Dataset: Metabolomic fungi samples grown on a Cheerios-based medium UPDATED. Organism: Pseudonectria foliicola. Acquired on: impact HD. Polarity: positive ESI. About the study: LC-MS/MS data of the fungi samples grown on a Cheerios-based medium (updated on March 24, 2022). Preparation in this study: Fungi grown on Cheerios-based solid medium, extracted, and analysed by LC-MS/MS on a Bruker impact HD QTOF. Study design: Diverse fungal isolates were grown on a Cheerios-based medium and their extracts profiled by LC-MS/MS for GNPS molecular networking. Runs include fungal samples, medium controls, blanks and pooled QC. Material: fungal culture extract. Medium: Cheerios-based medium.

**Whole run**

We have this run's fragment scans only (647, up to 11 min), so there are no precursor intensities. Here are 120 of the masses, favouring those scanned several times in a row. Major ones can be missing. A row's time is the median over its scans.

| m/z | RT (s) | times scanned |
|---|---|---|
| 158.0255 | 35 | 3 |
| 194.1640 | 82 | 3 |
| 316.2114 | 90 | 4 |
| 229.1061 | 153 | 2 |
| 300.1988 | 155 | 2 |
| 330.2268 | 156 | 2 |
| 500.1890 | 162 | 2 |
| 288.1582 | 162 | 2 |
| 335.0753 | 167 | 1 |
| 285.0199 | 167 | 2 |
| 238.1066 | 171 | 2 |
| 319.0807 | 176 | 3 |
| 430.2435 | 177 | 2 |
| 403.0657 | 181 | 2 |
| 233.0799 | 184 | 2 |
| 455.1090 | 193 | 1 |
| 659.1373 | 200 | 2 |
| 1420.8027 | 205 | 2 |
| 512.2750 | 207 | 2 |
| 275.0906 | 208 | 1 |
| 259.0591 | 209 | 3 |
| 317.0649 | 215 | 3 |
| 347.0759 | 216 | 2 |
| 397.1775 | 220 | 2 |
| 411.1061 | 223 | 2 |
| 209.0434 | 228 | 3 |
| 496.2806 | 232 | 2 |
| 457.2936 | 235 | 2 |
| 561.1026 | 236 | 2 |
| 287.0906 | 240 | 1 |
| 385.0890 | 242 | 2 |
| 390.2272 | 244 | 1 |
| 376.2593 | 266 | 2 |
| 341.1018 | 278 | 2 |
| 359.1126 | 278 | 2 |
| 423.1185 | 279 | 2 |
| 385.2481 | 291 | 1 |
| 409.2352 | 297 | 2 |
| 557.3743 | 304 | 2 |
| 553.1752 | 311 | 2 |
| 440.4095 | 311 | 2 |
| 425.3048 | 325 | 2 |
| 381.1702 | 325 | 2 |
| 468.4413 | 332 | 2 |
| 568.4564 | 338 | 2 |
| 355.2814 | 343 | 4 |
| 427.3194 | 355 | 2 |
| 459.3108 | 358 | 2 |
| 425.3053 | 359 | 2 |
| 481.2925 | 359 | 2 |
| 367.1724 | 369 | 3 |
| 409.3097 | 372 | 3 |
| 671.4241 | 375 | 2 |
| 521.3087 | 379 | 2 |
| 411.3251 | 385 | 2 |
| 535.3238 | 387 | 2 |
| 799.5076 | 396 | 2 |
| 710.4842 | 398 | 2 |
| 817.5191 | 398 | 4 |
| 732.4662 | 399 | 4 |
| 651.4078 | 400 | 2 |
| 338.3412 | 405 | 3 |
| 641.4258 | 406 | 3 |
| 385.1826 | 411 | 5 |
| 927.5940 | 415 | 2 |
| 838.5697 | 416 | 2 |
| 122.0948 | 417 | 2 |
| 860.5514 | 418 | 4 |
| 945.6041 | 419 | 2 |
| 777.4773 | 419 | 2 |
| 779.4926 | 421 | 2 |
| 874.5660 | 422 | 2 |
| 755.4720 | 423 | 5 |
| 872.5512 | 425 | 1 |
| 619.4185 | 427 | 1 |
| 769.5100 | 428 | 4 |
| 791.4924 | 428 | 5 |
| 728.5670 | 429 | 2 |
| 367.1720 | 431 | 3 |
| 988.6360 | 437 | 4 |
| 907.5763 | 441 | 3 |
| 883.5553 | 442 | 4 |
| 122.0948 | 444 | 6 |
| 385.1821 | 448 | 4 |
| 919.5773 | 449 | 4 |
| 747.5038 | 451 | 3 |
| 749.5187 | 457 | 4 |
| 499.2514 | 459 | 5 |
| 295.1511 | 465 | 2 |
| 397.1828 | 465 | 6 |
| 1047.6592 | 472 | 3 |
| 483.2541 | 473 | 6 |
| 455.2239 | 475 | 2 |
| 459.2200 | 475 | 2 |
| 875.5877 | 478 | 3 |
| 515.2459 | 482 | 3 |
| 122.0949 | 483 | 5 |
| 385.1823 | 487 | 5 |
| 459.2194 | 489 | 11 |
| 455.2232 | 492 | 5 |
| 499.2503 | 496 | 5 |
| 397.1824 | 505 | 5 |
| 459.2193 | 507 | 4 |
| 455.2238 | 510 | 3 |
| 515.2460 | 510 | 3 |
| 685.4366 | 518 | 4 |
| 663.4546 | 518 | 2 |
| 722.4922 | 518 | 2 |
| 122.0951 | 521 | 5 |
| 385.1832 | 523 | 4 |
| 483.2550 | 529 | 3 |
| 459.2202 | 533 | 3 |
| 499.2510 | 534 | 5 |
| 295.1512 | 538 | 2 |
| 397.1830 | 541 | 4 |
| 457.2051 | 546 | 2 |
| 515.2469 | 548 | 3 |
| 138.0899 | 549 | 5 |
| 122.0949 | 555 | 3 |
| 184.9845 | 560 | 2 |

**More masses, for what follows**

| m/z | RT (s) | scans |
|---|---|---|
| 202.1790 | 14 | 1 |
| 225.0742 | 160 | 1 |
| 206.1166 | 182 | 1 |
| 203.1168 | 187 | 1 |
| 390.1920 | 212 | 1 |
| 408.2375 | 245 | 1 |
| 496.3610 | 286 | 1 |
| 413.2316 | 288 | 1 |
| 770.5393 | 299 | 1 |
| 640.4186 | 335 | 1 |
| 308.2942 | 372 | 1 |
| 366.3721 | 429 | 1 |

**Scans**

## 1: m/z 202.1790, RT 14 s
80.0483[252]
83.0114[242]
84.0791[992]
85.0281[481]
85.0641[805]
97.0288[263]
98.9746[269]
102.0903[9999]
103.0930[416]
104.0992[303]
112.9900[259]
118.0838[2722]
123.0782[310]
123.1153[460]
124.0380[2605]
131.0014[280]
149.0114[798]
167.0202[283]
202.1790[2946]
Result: Tentatively 4-Hydroxy-1-(2-hydroxyethyl)-2,2,6,6-tetramethylpiperidine, CC1(C)CC(O)CC(C)(C)N1CCO (C11H23NO2, [M+H]+).
Peak formulas, by exact mass: m/z 202.1790 C11H24NO2+ (precursor); m/z 123.1153 C9H15+; m/z 102.0903 C5H12NO+; m/z 85.0641 C5H9O+; m/z 85.0281 C4H5O2+; m/z 84.0791 C5H10N+
Ranked candidates for C11H23NO2 [M+H]+: 4-Hydroxy-1-(2-hydroxyethyl)-2,2,6,6-tetramethylpiperidine, CC1(C)CC(O)CC(C)(C)N1CCO: 0.60; other: 0.40

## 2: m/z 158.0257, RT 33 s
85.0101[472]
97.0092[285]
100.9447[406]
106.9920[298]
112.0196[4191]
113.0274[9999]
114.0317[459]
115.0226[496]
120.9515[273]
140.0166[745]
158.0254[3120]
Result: [M+H]+ of C6H7NO2S, probably Cc1ncsc1CC(=O)O.
Peak formulas, by exact mass: m/z 158.0254 C6H8NO2S+ (precursor); m/z 112.0196 C5H6NS+ loss of CH2O2; m/z 85.0101 C4H5S+ loss of C2H3NO2
Ranked candidates for C6H7NO2S [M+H]+: Cc1ncsc1CC(=O)O: 0.74; other: 0.26

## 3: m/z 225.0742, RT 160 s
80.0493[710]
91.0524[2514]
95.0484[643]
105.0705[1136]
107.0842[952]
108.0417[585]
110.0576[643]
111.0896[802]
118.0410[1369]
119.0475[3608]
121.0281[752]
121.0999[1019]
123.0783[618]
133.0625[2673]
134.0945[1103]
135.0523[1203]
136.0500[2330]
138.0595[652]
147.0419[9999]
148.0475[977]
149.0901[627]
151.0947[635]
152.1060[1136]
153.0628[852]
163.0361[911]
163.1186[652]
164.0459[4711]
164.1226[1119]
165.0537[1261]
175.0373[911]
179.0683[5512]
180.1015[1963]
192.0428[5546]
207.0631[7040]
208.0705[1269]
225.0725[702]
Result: [M+H]+ of C11H12O5; probably COc1c(O)cc2c(c1O)C(=O)OC(C)C2 or a near isomer.
Peak formulas, by exact mass: m/z 225.0725 C11H13O5+ (precursor); m/z 208.0705 C11H12O4+•; m/z 207.0631 C11H11O4+ loss of H2O; m/z 179.0683 C10H11O3+ loss of CH2O2; m/z 175.0373 C10H7O3+; m/z 165.0537 C9H9O3+ loss of C2H4O2; m/z 164.0459 C9H8O3+•; m/z 147.0419 C9H7O2+ loss of C2H6O3; m/z 136.0500 C8H8O2+•; m/z 123.0783 C8H11O+; m/z 121.0281 C7H5O2+; m/z 119.0475 C8H7O+; m/z 118.0410 C8H6O+•; m/z 107.0842 C8H11+; m/z 95.0484 C6H7O+; m/z 91.0524 C7H7+
Ranked candidates for C11H12O5 [M+H]+: COc1c(O)cc2c(c1O)C(=O)OC(C)C2: 0.18; 5,7-dihydroxy-O-methylmellein, COc1c(O)cc(O)c2c1C(=O)OC(C)C2: 0.05; other: 0.77

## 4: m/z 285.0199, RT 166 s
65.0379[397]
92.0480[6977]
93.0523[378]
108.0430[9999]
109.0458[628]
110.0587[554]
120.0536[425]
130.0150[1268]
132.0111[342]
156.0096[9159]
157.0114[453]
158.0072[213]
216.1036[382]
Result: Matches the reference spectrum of Sulfachloropyridazine. Formula C10H9ClN4O2S, ion [M+H]+, structure Nc1ccc(S(=O)(=O)Nc2ccc(Cl)nn2)cc1.
Peak formulas, by exact mass: m/z 156.0096 C6H6NO2S+; m/z 130.0150 C4H5ClN3+; m/z 120.0536 C6H6N3+; m/z 110.0587 C6H8NO+; m/z 108.0430 C6H6NO+; m/z 92.0480 C6H6N+; m/z 65.0379 C5H5+

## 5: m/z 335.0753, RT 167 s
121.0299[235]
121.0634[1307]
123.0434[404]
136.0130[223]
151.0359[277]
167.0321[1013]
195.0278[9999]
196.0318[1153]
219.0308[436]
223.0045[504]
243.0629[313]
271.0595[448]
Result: [M+H]+ of C16H14O8; a weak lead is COc1cc(O)cc(C(=O)O)c1C(=O)c1c(O)cc(CO)cc1O or something close to it.
Peak formulas, by exact mass: m/z 271.0595 C15H11O5+ loss of CH2O2 + H2O; m/z 195.0278 C9H7O5+; m/z 167.0321 C8H7O4+; m/z 121.0634 C8H9O+
Ranked candidates for C16H14O8 [M+H]+: COc1cc(O)cc(C(=O)O)c1C(=O)c1c(O)cc(CO)cc1O: 0.38; other: 0.62

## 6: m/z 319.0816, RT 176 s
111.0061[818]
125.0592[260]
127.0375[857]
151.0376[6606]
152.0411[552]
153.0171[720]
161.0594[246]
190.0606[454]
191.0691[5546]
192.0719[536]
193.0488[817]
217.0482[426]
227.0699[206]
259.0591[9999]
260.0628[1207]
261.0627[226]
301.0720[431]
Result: Octoketide 4b, C16H14O7, [M+H]+, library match (level 2). SMILES Cc1cc(O)cc2c1C(=O)CC(O)(Cc1cc(=O)cc(O)o1)O2.
Peak formulas, by exact mass: m/z 259.0591 C14H11O5+ loss of C2H4O2; m/z 217.0482 C12H9O4+; m/z 193.0488 C10H9O4+; m/z 191.0691 C11H11O3+; m/z 161.0594 C10H9O2+; m/z 153.0171 C7H5O4+; m/z 151.0376 C8H7O3+; m/z 127.0375 C6H7O3+; m/z 125.0592 C7H9O2+; m/z 111.0061 C5H3O3+

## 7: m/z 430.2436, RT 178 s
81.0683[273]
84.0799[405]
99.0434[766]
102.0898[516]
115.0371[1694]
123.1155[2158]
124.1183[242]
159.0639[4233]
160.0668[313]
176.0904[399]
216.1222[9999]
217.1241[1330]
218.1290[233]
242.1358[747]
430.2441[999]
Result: [M+H]+ of C21H35NO8, probably COC(=O)CCC(=O)OCCN1C(C)(C)CC(OC(=O)CCC(=O)OC)CC1(C)C.
Peak formulas, by exact mass: m/z 430.2441 C21H36NO8+ (precursor); m/z 242.1358 C12H20NO4+; m/z 216.1222 C10H18NO4+; m/z 159.0639 C7H11O4+; m/z 123.1155 C9H15+; m/z 115.0371 C5H7O3+; m/z 102.0898 C5H12NO+; m/z 99.0434 C5H7O2+; m/z 84.0799 C5H10N+ tetrahydropyridinium (piperidine type)
Ranked candidates for C21H35NO8 [M+H]+: COC(=O)CCC(=O)OCCN1C(C)(C)CC(OC(=O)CCC(=O)OC)CC1(C)C: 0.78; other: 0.22

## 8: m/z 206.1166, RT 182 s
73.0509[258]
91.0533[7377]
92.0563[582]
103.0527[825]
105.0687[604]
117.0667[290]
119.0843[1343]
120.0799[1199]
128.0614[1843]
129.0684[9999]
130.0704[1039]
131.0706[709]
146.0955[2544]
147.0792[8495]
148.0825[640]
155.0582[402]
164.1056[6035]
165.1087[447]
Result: Tentatively N-(3-oxo-1-phenylbutan-2-yl)acetamide, CC(=O)NC(Cc1ccccc1)C(C)=O (C12H15NO2, [M+H]+).
Peak formulas, by exact mass: m/z 164.1056 C10H14NO+ loss of C2H2O; m/z 147.0792 C10H11O+ loss of C2H5NO; m/z 146.0955 C10H12N+ loss of C2H4O2; m/z 129.0684 C10H9+ loss of C2H7NO2; m/z 128.0614 C10H8+•; m/z 120.0799 C8H10N+ loss of C4H6O2; m/z 119.0843 C9H11+ loss of C3H5NO2; m/z 105.0687 C8H9+; m/z 103.0527 C8H7+; m/z 91.0533 C7H7+
Ranked candidates for C12H15NO2 [M+H]+: N-(3-oxo-1-phenylbutan-2-yl)acetamide, CC(=O)NC(Cc1ccccc1)C(C)=O: 0.61; other: 0.39

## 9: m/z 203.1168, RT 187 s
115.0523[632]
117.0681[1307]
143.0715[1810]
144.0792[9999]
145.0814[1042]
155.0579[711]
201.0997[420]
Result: [M+H]+, C12H14N2O, c1cccc2c(CCNC(C)=O)c[nH]c12, N-Acetyltryptamine [level 2].
Peak formulas, by exact mass: m/z 144.0792 C10H10N+ loss of C2H5NO; m/z 143.0715 C10H9N+•; m/z 117.0681 C9H9+ loss of C3H6N2O; m/z 115.0523 C9H7+ loss of C3H8N2O

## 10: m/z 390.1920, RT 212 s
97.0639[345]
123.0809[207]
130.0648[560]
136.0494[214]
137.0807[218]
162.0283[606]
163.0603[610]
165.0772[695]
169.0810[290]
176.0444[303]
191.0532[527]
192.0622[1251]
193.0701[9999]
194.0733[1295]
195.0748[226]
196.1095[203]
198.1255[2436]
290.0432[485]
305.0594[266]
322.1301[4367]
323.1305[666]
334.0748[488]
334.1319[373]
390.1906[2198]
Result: Neutral formula C22H23N5O2 ([M+H]+); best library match Roquefortine C, SMILES C=CC(C)(C)C12CC3C(O)=NC(=Cc4cnc[nH]4)C(=O)N3C1Nc1ccccc12.
Peak formulas, by exact mass: m/z 390.1906 C22H24N5O2+ (precursor); m/z 198.1255 C14H16N+; m/z 193.0701 C8H9N4O2+; m/z 192.0622 C8H8N4O2+•; m/z 163.0603 C7H7N4O+; m/z 162.0283 C7H4N3O2+; m/z 130.0648 C9H8N+

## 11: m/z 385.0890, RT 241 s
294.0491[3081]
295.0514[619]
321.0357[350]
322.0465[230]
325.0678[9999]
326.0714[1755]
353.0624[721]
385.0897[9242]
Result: [M+Na]+, C18H18O8, COC(=O)c1cc(O)cc(OC)c1Oc1cc(C)cc(O)c1C(=O)OC, methyl asterrate [level 2].
Peak formulas, by exact mass: m/z 385.0897 C18H18NaO8+ (precursor); m/z 353.0624 C17H14NaO7+ loss of CH4O

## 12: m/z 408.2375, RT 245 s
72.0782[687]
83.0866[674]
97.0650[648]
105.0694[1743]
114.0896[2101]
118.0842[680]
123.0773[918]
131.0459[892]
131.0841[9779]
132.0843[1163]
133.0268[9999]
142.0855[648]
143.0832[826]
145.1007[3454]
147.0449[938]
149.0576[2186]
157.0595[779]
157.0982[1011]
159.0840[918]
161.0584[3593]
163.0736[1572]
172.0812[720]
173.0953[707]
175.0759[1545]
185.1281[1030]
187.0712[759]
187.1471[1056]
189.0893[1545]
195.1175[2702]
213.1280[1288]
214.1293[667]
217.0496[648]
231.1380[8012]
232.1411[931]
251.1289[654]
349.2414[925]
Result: [M+H]+ of C22H33NO6; a weak lead is Berkedrimane B, CC(=O)NC(C(=O)OC1CCC(C)(C)C2CC=C3C(=O)OCC3(O)C12C)C(C)C or something close to it.
Peak formulas, by exact mass: m/z 189.0893 C12H13O2+; m/z 187.1471 C14H19+; m/z 173.0953 C12H13O+; m/z 163.0736 C10H11O2+; m/z 161.0584 C10H9O2+; m/z 149.0576 C9H9O2+; m/z 145.1007 C11H13+; m/z 142.0855 C7H12NO2+; m/z 133.0268 C8H5O2+; m/z 131.0841 C10H11+; m/z 114.0896 C6H12NO+; m/z 105.0694 C8H9+; m/z 97.0650 C6H9O+
Ranked candidates for C22H33NO6 [M+H]+: Berkedrimane B, CC(=O)NC(C(=O)OC1CCC(C)(C)C2CC=C3C(=O)OCC3(O)C12C)C(C)C: 0.45; Minioluteumide D, CC(=O)NC(C(=O)OC1CCC(C)(C)C2CC(O)C3=C(COC3=O)C12C)C(C)C: 0.10; Minioluteumide E, CC(=O)NC(C(=O)OC1CC2C(C)(C)CCC(O)C2(C)C2=C1C(=O)OC2)C(C)C: 0.06; other: 0.39

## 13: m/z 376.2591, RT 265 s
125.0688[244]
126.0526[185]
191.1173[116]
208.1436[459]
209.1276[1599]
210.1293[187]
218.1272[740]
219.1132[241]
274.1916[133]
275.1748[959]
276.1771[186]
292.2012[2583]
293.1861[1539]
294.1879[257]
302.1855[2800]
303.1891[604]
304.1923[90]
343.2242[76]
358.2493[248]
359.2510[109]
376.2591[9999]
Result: [M+H]+ of C21H33N3O3, probably CC(C)(C)C(=O)Nc1cc(NC(=O)C(C)(C)C)cc(NC(=O)C(C)(C)C)c1.
Peak formulas, by exact mass: m/z 376.2591 C21H34N3O3+ (precursor); m/z 275.1748 C16H23N2O2+; m/z 218.1272 C12H16N3O+; m/z 209.1276 C11H17N2O2+; m/z 208.1436 C11H18N3O+; m/z 191.1173 C11H15N2O+; m/z 125.0688 C6H9N2O+
Ranked candidates for C21H33N3O3 [M+H]+: CC(C)(C)C(=O)Nc1cc(NC(=O)C(C)(C)C)cc(NC(=O)C(C)(C)C)c1: 0.71; other: 0.29

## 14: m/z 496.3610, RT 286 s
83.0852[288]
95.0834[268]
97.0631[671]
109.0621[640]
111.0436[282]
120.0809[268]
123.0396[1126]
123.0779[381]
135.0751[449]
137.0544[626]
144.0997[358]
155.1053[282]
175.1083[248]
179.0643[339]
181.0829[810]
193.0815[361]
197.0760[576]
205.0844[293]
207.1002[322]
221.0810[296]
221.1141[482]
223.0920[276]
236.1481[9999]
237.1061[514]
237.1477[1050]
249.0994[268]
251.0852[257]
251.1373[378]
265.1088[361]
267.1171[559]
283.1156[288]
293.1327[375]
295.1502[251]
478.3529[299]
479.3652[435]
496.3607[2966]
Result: Fragments are those of a lyso-DGTS or lyso-DGTA betaine lipid. Mass fits LDGTS 18:3, C28H49NO6, as [M+H]+.
Peak formulas, by exact mass: m/z 496.3607 C28H50NO6+ (precursor); m/z 237.1477 C14H21O3+; m/z 236.1481 C10H22NO5+; m/z 221.1141 C13H17O3+; m/z 97.0631 C6H9O+

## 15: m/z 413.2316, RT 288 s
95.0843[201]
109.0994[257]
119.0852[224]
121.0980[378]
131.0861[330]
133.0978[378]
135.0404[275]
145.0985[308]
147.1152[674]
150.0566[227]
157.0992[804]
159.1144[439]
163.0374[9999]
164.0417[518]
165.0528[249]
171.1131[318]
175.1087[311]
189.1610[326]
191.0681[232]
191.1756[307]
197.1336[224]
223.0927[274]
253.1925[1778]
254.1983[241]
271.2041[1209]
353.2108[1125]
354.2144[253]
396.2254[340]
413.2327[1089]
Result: [M+H-H2O]+ of C25H34O6; a weak lead is Stachybotrysin B, CC(=O)OC1CCC2(C)C(CCC(C)C23Cc2c(O)cc(CO)c(C=O)c2O3)C1(C)C or something close to it.
Peak formulas, by exact mass: m/z 413.2327 C25H33O5+ (precursor); m/z 353.2108 C23H29O3+ loss of C2H4O2; m/z 271.2041 C19H27O+; m/z 253.1925 C19H25+; m/z 163.0374 C9H7O3+; m/z 157.0992 C12H13+; m/z 147.1152 C11H15+
Ranked candidates for C25H34O6 [M+H-H2O]+: Stachybotrysin B, CC(=O)OC1CCC2(C)C(CCC(C)C23Cc2c(O)cc(CO)c(C=O)c2O3)C1(C)C: 0.06; Myrothecisin C, CC(=O)OC1CC=C2C(CCC(C)C2(C)Cc2c(O)cc(CO)c(C=O)c2O)C1(C)C: 0.05; other: 0.89

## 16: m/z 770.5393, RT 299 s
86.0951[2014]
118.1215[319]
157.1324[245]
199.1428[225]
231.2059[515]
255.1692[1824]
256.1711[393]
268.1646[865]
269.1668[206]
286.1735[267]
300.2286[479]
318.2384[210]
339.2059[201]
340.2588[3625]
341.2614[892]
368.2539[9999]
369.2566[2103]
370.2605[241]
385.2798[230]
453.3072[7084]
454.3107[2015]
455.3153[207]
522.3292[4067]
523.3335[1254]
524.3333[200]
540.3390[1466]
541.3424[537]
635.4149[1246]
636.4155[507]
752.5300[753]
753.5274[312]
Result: [M+H]+ of C38H71N7O9; a weak lead is CCCCCCCC(=O)NCC(=O)NC(C)C(=O)NC(CC(C)C)C(=O)NC(C)(C)C(=O)NC(CO)C(=O)NC(C(=O)NC(CO)CC(C)C)C(C)CC or something close to it.
Peak formulas, by exact mass: m/z 540.3390 C28H48N2O8+•; m/z 522.3292 C28H46N2O7+•; m/z 453.3072 C25H43NO6+•; m/z 268.1646 C13H22N3O3+; m/z 255.1692 C13H23N2O3+; m/z 231.2059 C12H27N2O2+; m/z 86.0951 C5H12N+
Ranked candidates for C38H71N7O9 [M+H]+: CCCCCCCC(=O)NCC(=O)NC(C)C(=O)NC(CC(C)C)C(=O)NC(C)(C)C(=O)NC(CO)C(=O)NC(C(=O)NC(CO)CC(C)C)C(C)CC: 0.23; other: 0.77

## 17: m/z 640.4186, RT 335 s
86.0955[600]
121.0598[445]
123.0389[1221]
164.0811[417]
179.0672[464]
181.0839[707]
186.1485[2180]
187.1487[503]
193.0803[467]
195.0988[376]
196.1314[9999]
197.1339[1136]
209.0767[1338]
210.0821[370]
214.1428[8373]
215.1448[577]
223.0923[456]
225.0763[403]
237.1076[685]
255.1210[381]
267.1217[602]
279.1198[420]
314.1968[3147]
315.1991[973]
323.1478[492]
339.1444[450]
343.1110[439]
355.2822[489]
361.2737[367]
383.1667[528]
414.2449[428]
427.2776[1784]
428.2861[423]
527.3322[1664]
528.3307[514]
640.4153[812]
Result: [M+H]+ of C33H57N3O9. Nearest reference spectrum Enniatin B, CC(C)C1OC(=O)C(C(C)C)N(C)C(=O)C(C(C)C)OC(=O)C(C(C)C)N(C)C(=O)C(C(C)C)OC(=O)C(C(C)C)N(C)C1=O; the fit is partial, so an isomer is as likely.
Peak formulas, by exact mass: m/z 640.4153 C33H58N3O9+ (precursor); m/z 528.3307 C31H46NO6+; m/z 427.2776 C22H39N2O6+; m/z 414.2449 C21H36NO7+; m/z 314.1968 C19H26N2O2+•; m/z 214.1428 C11H20NO3+; m/z 196.1314 C11H18NO2+; m/z 186.1485 C10H20NO2+; m/z 86.0955 C5H12N+

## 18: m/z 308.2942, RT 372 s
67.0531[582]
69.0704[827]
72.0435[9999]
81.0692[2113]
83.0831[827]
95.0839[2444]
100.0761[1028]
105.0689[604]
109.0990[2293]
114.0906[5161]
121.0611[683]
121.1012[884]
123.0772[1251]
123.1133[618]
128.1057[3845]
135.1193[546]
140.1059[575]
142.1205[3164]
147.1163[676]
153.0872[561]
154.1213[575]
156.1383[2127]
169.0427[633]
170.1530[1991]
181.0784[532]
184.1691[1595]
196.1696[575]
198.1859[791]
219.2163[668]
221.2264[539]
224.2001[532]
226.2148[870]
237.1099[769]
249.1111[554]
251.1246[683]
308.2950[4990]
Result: A weak lead: FA 18:2 amide of dimethylamine, C20H37NO, [M+H]+.
Peak formulas, by exact mass: m/z 308.2950 C20H38NO+ (precursor); m/z 226.2148 C14H28NO+ loss of C6H10; m/z 224.2001 C14H26NO+ loss of C6H12; m/z 184.1691 C11H22NO+; m/z 170.1530 C10H20NO+; m/z 154.1213 C9H16NO+; m/z 147.1163 C11H15+; m/z 142.1205 C8H16NO+; m/z 140.1059 C8H14NO+; m/z 128.1057 C7H14NO+; m/z 121.1012 C9H13+; m/z 114.0906 C6H12NO+; m/z 105.0689 C8H9+; m/z 95.0839 C7H11+; m/z 81.0692 C6H9+; m/z 72.0435 C3H6NO+; m/z 69.0704 C5H9+; m/z 67.0531 C5H7+

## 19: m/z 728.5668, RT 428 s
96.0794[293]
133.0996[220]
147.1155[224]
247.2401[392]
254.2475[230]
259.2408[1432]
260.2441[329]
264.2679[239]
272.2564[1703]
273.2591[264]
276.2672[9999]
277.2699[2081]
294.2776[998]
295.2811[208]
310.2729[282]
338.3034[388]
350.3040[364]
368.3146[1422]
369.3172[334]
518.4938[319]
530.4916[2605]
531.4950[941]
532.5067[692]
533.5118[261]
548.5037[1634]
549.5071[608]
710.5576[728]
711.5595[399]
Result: [M+H]+ of HexCer 35:2;O3, C41H77NO9.
Peak formulas, by exact mass: m/z 532.5067 C35H66NO2+; m/z 530.4916 C35H64NO2+; m/z 368.3146 C22H42NO3+; m/z 294.2776 C19H36NO+; m/z 276.2672 C19H34N+; m/z 272.2564 C16H34NO2+; m/z 259.2408 C19H31+

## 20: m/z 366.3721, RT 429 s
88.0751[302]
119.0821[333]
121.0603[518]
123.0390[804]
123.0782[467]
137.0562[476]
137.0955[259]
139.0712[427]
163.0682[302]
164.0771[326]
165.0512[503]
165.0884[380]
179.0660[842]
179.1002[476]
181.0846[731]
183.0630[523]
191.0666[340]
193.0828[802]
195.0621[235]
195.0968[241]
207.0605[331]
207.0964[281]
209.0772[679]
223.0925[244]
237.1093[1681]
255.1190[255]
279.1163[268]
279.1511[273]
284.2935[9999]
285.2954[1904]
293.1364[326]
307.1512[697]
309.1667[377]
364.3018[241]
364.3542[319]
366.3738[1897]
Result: [M+H]+ of C24H47NO; probably N-cyclohexyloctadecanamide, CCCCCCCCCCCCCCCCCC(=O)NC1CCCCC1 or a near isomer.
Peak formulas, by exact mass: m/z 366.3738 C24H48NO+ (precursor); m/z 284.2935 C18H38NO+ loss of C6H10

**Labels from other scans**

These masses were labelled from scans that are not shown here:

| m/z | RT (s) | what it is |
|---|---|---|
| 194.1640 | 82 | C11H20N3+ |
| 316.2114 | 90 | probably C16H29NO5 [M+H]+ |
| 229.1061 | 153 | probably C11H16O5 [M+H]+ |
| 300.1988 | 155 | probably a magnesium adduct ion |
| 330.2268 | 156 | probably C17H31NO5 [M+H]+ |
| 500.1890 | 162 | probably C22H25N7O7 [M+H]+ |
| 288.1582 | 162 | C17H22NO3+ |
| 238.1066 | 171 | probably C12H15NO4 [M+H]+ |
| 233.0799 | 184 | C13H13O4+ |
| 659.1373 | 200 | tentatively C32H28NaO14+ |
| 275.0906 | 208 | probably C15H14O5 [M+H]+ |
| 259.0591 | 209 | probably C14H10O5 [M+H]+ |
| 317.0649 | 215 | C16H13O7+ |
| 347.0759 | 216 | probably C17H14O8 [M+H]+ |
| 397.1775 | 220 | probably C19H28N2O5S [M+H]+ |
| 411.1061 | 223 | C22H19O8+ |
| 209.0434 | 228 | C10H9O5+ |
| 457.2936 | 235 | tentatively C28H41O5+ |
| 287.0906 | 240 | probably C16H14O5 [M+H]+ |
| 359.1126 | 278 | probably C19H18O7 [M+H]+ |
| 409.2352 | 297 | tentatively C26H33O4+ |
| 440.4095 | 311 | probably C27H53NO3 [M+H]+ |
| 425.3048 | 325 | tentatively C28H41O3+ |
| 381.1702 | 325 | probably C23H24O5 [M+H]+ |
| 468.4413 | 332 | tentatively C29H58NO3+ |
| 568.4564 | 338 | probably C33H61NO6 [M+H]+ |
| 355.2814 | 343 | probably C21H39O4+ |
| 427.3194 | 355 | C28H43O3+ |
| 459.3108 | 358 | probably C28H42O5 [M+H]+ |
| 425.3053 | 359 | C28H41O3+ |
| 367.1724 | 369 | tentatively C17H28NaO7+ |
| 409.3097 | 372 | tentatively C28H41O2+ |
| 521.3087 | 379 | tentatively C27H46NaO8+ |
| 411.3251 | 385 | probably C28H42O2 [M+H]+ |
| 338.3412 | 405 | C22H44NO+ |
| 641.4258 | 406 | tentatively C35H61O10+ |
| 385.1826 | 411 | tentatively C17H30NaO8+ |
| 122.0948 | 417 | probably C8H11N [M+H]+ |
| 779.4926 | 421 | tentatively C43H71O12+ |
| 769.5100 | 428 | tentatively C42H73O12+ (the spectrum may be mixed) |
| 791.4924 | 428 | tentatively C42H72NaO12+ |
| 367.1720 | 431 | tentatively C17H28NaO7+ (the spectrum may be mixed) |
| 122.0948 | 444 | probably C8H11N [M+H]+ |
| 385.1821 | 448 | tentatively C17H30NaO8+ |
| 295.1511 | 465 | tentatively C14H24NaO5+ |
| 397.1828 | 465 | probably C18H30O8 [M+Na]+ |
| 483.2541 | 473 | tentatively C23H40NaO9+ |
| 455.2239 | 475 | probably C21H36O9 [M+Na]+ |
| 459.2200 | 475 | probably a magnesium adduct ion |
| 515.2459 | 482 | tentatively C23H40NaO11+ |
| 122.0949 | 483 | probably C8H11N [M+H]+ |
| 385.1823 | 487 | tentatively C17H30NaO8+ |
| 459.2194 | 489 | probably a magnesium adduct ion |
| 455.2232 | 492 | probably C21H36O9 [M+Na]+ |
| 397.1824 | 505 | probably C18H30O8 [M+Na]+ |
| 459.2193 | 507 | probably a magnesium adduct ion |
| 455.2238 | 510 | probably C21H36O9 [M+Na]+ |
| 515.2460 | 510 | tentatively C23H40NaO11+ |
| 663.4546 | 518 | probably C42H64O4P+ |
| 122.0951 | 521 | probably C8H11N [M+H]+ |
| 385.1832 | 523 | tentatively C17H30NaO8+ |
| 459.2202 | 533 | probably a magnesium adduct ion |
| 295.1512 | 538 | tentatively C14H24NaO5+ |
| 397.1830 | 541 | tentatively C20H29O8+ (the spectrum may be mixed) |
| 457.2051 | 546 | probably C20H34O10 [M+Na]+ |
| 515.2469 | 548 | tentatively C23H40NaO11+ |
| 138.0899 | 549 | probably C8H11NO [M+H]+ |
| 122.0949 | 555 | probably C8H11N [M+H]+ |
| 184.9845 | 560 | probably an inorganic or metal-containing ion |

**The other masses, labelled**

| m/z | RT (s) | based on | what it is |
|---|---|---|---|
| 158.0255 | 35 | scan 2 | likely Cc1ncsc1CC(=O)O, C6H7NO2S [M+H]+ |
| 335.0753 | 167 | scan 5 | tentatively COc1cc(O)cc(C(=O)O)c1C(=O)c1c(O)cc(CO)cc1O or an isomer, C16H14O8 [M+H]+ |
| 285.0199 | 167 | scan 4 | putatively Sulfachloropyridazine, C10H9ClN4O2S [M+H]+, often an added standard |
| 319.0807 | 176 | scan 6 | putatively Octoketide 4b, C16H14O7 [M+H]+ |
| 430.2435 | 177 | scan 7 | likely COC(=O)CCC(=O)OCCN1C(C)(C)CC(OC(=O)CCC(=O)OC)CC1(C)C, C21H35NO8 [M+H]+, usually a lab contaminant |
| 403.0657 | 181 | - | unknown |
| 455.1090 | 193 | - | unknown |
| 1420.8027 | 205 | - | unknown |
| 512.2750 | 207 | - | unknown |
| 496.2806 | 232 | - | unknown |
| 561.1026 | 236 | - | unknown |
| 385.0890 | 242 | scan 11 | putatively methyl asterrate, C18H18O8 [M+Na]+ |
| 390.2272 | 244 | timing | probably [M+H-H2O]+ of the molecule that gives 408.2375 (tentatively Berkedrimane B or an isomer) |
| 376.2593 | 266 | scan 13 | likely CC(C)(C)C(=O)Nc1cc(NC(=O)C(C)(C)C)cc(NC(=O)C(C)(C)C)c1, C21H33N3O3 [M+H]+, usually a lab contaminant |
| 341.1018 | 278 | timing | probably [M+H-H2O]+ of the molecule that gives 359.1126 (C19H18O7) |
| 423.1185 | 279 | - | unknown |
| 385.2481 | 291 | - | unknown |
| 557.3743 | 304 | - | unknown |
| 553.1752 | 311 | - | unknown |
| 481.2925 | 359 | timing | probably [M+Na]+ of the molecule that gives 459.3108 (C28H42O5) |
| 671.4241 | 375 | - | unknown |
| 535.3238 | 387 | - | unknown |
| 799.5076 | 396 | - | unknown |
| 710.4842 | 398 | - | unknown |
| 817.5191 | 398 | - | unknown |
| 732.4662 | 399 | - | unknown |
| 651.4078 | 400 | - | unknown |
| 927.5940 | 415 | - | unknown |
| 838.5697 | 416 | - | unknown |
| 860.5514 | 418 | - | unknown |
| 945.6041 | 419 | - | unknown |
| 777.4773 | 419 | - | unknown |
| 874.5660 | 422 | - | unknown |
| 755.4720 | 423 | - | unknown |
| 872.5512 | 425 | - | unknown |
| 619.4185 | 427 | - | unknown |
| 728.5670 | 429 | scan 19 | HexCer 35:2;O3, C41H77NO9 [M+H]+ |
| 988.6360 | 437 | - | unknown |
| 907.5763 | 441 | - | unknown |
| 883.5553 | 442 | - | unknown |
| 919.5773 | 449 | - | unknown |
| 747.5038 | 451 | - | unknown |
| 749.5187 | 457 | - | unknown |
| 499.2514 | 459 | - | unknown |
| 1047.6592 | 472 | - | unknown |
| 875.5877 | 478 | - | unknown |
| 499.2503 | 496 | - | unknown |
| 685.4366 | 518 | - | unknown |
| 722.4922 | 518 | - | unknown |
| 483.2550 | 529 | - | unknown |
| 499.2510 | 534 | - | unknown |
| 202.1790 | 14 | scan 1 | tentatively 4-Hydroxy-1-(2-hydroxyethyl)-2,2,6,6-tetramethylpiperidine, C11H23NO2 [M+H]+, usually a lab contaminant |
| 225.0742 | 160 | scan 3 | likely COc1c(O)cc2c(c1O)C(=O)OC(C)C2 or an isomer, C11H12O5 [M+H]+ |
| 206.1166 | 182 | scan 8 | tentatively N-(3-oxo-1-phenylbutan-2-yl)acetamide, C12H15NO2 [M+H]+ |
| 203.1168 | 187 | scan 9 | putatively N-Acetyltryptamine, C12H14N2O [M+H]+ |
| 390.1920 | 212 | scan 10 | putatively Roquefortine C, C22H23N5O2 [M+H]+ |
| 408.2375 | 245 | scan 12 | tentatively Berkedrimane B or an isomer, C22H33NO6 [M+H]+ |
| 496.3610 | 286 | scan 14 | LDGTS 18:3, C28H49NO6 [M+H]+ |
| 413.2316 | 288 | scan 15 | tentatively Stachybotrysin B or an isomer, C25H34O6 [M+H-H2O]+ |
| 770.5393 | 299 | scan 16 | tentatively CCCCCCCC(=O)NCC(=O)NC(C)C(=O)NC(CC(C)C)C(=O)NC(C)(C)C(=O)NC(CO)C(=O)NC(C(=O)NC(CO)CC(C)C)C(C)CC or an isomer, C38H71N7O9 [M+H]+ |
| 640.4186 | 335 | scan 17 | tentatively Enniatin B or an isomer, C33H57N3O9 [M+H]+ |
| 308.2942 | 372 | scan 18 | tentatively FA 18:2 amide of dimethylamine, C20H37NO [M+H]+ |
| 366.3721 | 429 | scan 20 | likely N-cyclohexyloctadecanamide or an isomer, C24H47NO [M+H]+, usually a lab contaminant |

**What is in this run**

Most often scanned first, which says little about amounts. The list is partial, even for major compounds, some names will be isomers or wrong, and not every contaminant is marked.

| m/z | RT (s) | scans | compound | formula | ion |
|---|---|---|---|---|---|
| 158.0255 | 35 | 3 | likely Cc1ncsc1CC(=O)O | C6H7NO2S | [M+H]+ |
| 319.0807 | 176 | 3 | putatively Octoketide 4b | C16H14O7 | [M+H]+ |
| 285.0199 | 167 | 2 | putatively Sulfachloropyridazine, often an added standard | C10H9ClN4O2S | [M+H]+ |
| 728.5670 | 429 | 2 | HexCer 35:2;O3 | C41H77NO9 | [M+H]+ |
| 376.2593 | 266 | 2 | likely CC(C)(C)C(=O)Nc1cc(NC(=O)C(C)(C)C)cc(NC(=O)C(C)(C)C)c1, usually a lab contaminant | C21H33N3O3 | [M+H]+ |
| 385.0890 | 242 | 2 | putatively methyl asterrate | C18H18O8 | [M+Na]+ |
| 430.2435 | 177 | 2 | likely COC(=O)CCC(=O)OCCN1C(C)(C)CC(OC(=O)CCC(=O)OC)CC1(C)C, usually a lab contaminant | C21H35NO8 | [M+H]+ |
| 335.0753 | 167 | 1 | tentatively COc1cc(O)cc(C(=O)O)c1C(=O)c1c(O)cc(CO)cc1O or an isomer | C16H14O8 | [M+H]+ |
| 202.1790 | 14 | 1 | tentatively 4-Hydroxy-1-(2-hydroxyethyl)-2,2,6,6-tetramethylpiperidine, usually a lab contaminant | C11H23NO2 | [M+H]+ |
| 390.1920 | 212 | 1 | putatively Roquefortine C | C22H23N5O2 | [M+H]+ |
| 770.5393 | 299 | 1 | tentatively CCCCCCCC(=O)NCC(=O)NC(C)C(=O)NC(CC(C)C)C(=O)NC(C)(C)C(=O)NC(CO)C(=O)NC(C(=O)NC(CO)CC(C)C)C(C)CC or an isomer | C38H71N7O9 | [M+H]+ |
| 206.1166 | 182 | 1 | tentatively N-(3-oxo-1-phenylbutan-2-yl)acetamide | C12H15NO2 | [M+H]+ |
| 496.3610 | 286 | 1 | LDGTS 18:3 | C28H49NO6 | [M+H]+ |
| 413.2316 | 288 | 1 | tentatively Stachybotrysin B or an isomer | C25H34O6 | [M+H-H2O]+ |
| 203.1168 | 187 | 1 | putatively N-Acetyltryptamine | C12H14N2O | [M+H]+ |
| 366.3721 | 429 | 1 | likely N-cyclohexyloctadecanamide or an isomer, usually a lab contaminant | C24H47NO | [M+H]+ |
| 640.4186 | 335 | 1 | tentatively Enniatin B or an isomer | C33H57N3O9 | [M+H]+ |
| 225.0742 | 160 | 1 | likely COc1c(O)cc2c(c1O)C(=O)OC(C)C2 or an isomer | C11H12O5 | [M+H]+ |
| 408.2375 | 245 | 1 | tentatively Berkedrimane B or an isomer | C22H33NO6 | [M+H]+ |
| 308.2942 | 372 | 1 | tentatively FA 18:2 amide of dimethylamine | C20H37NO | [M+H]+ |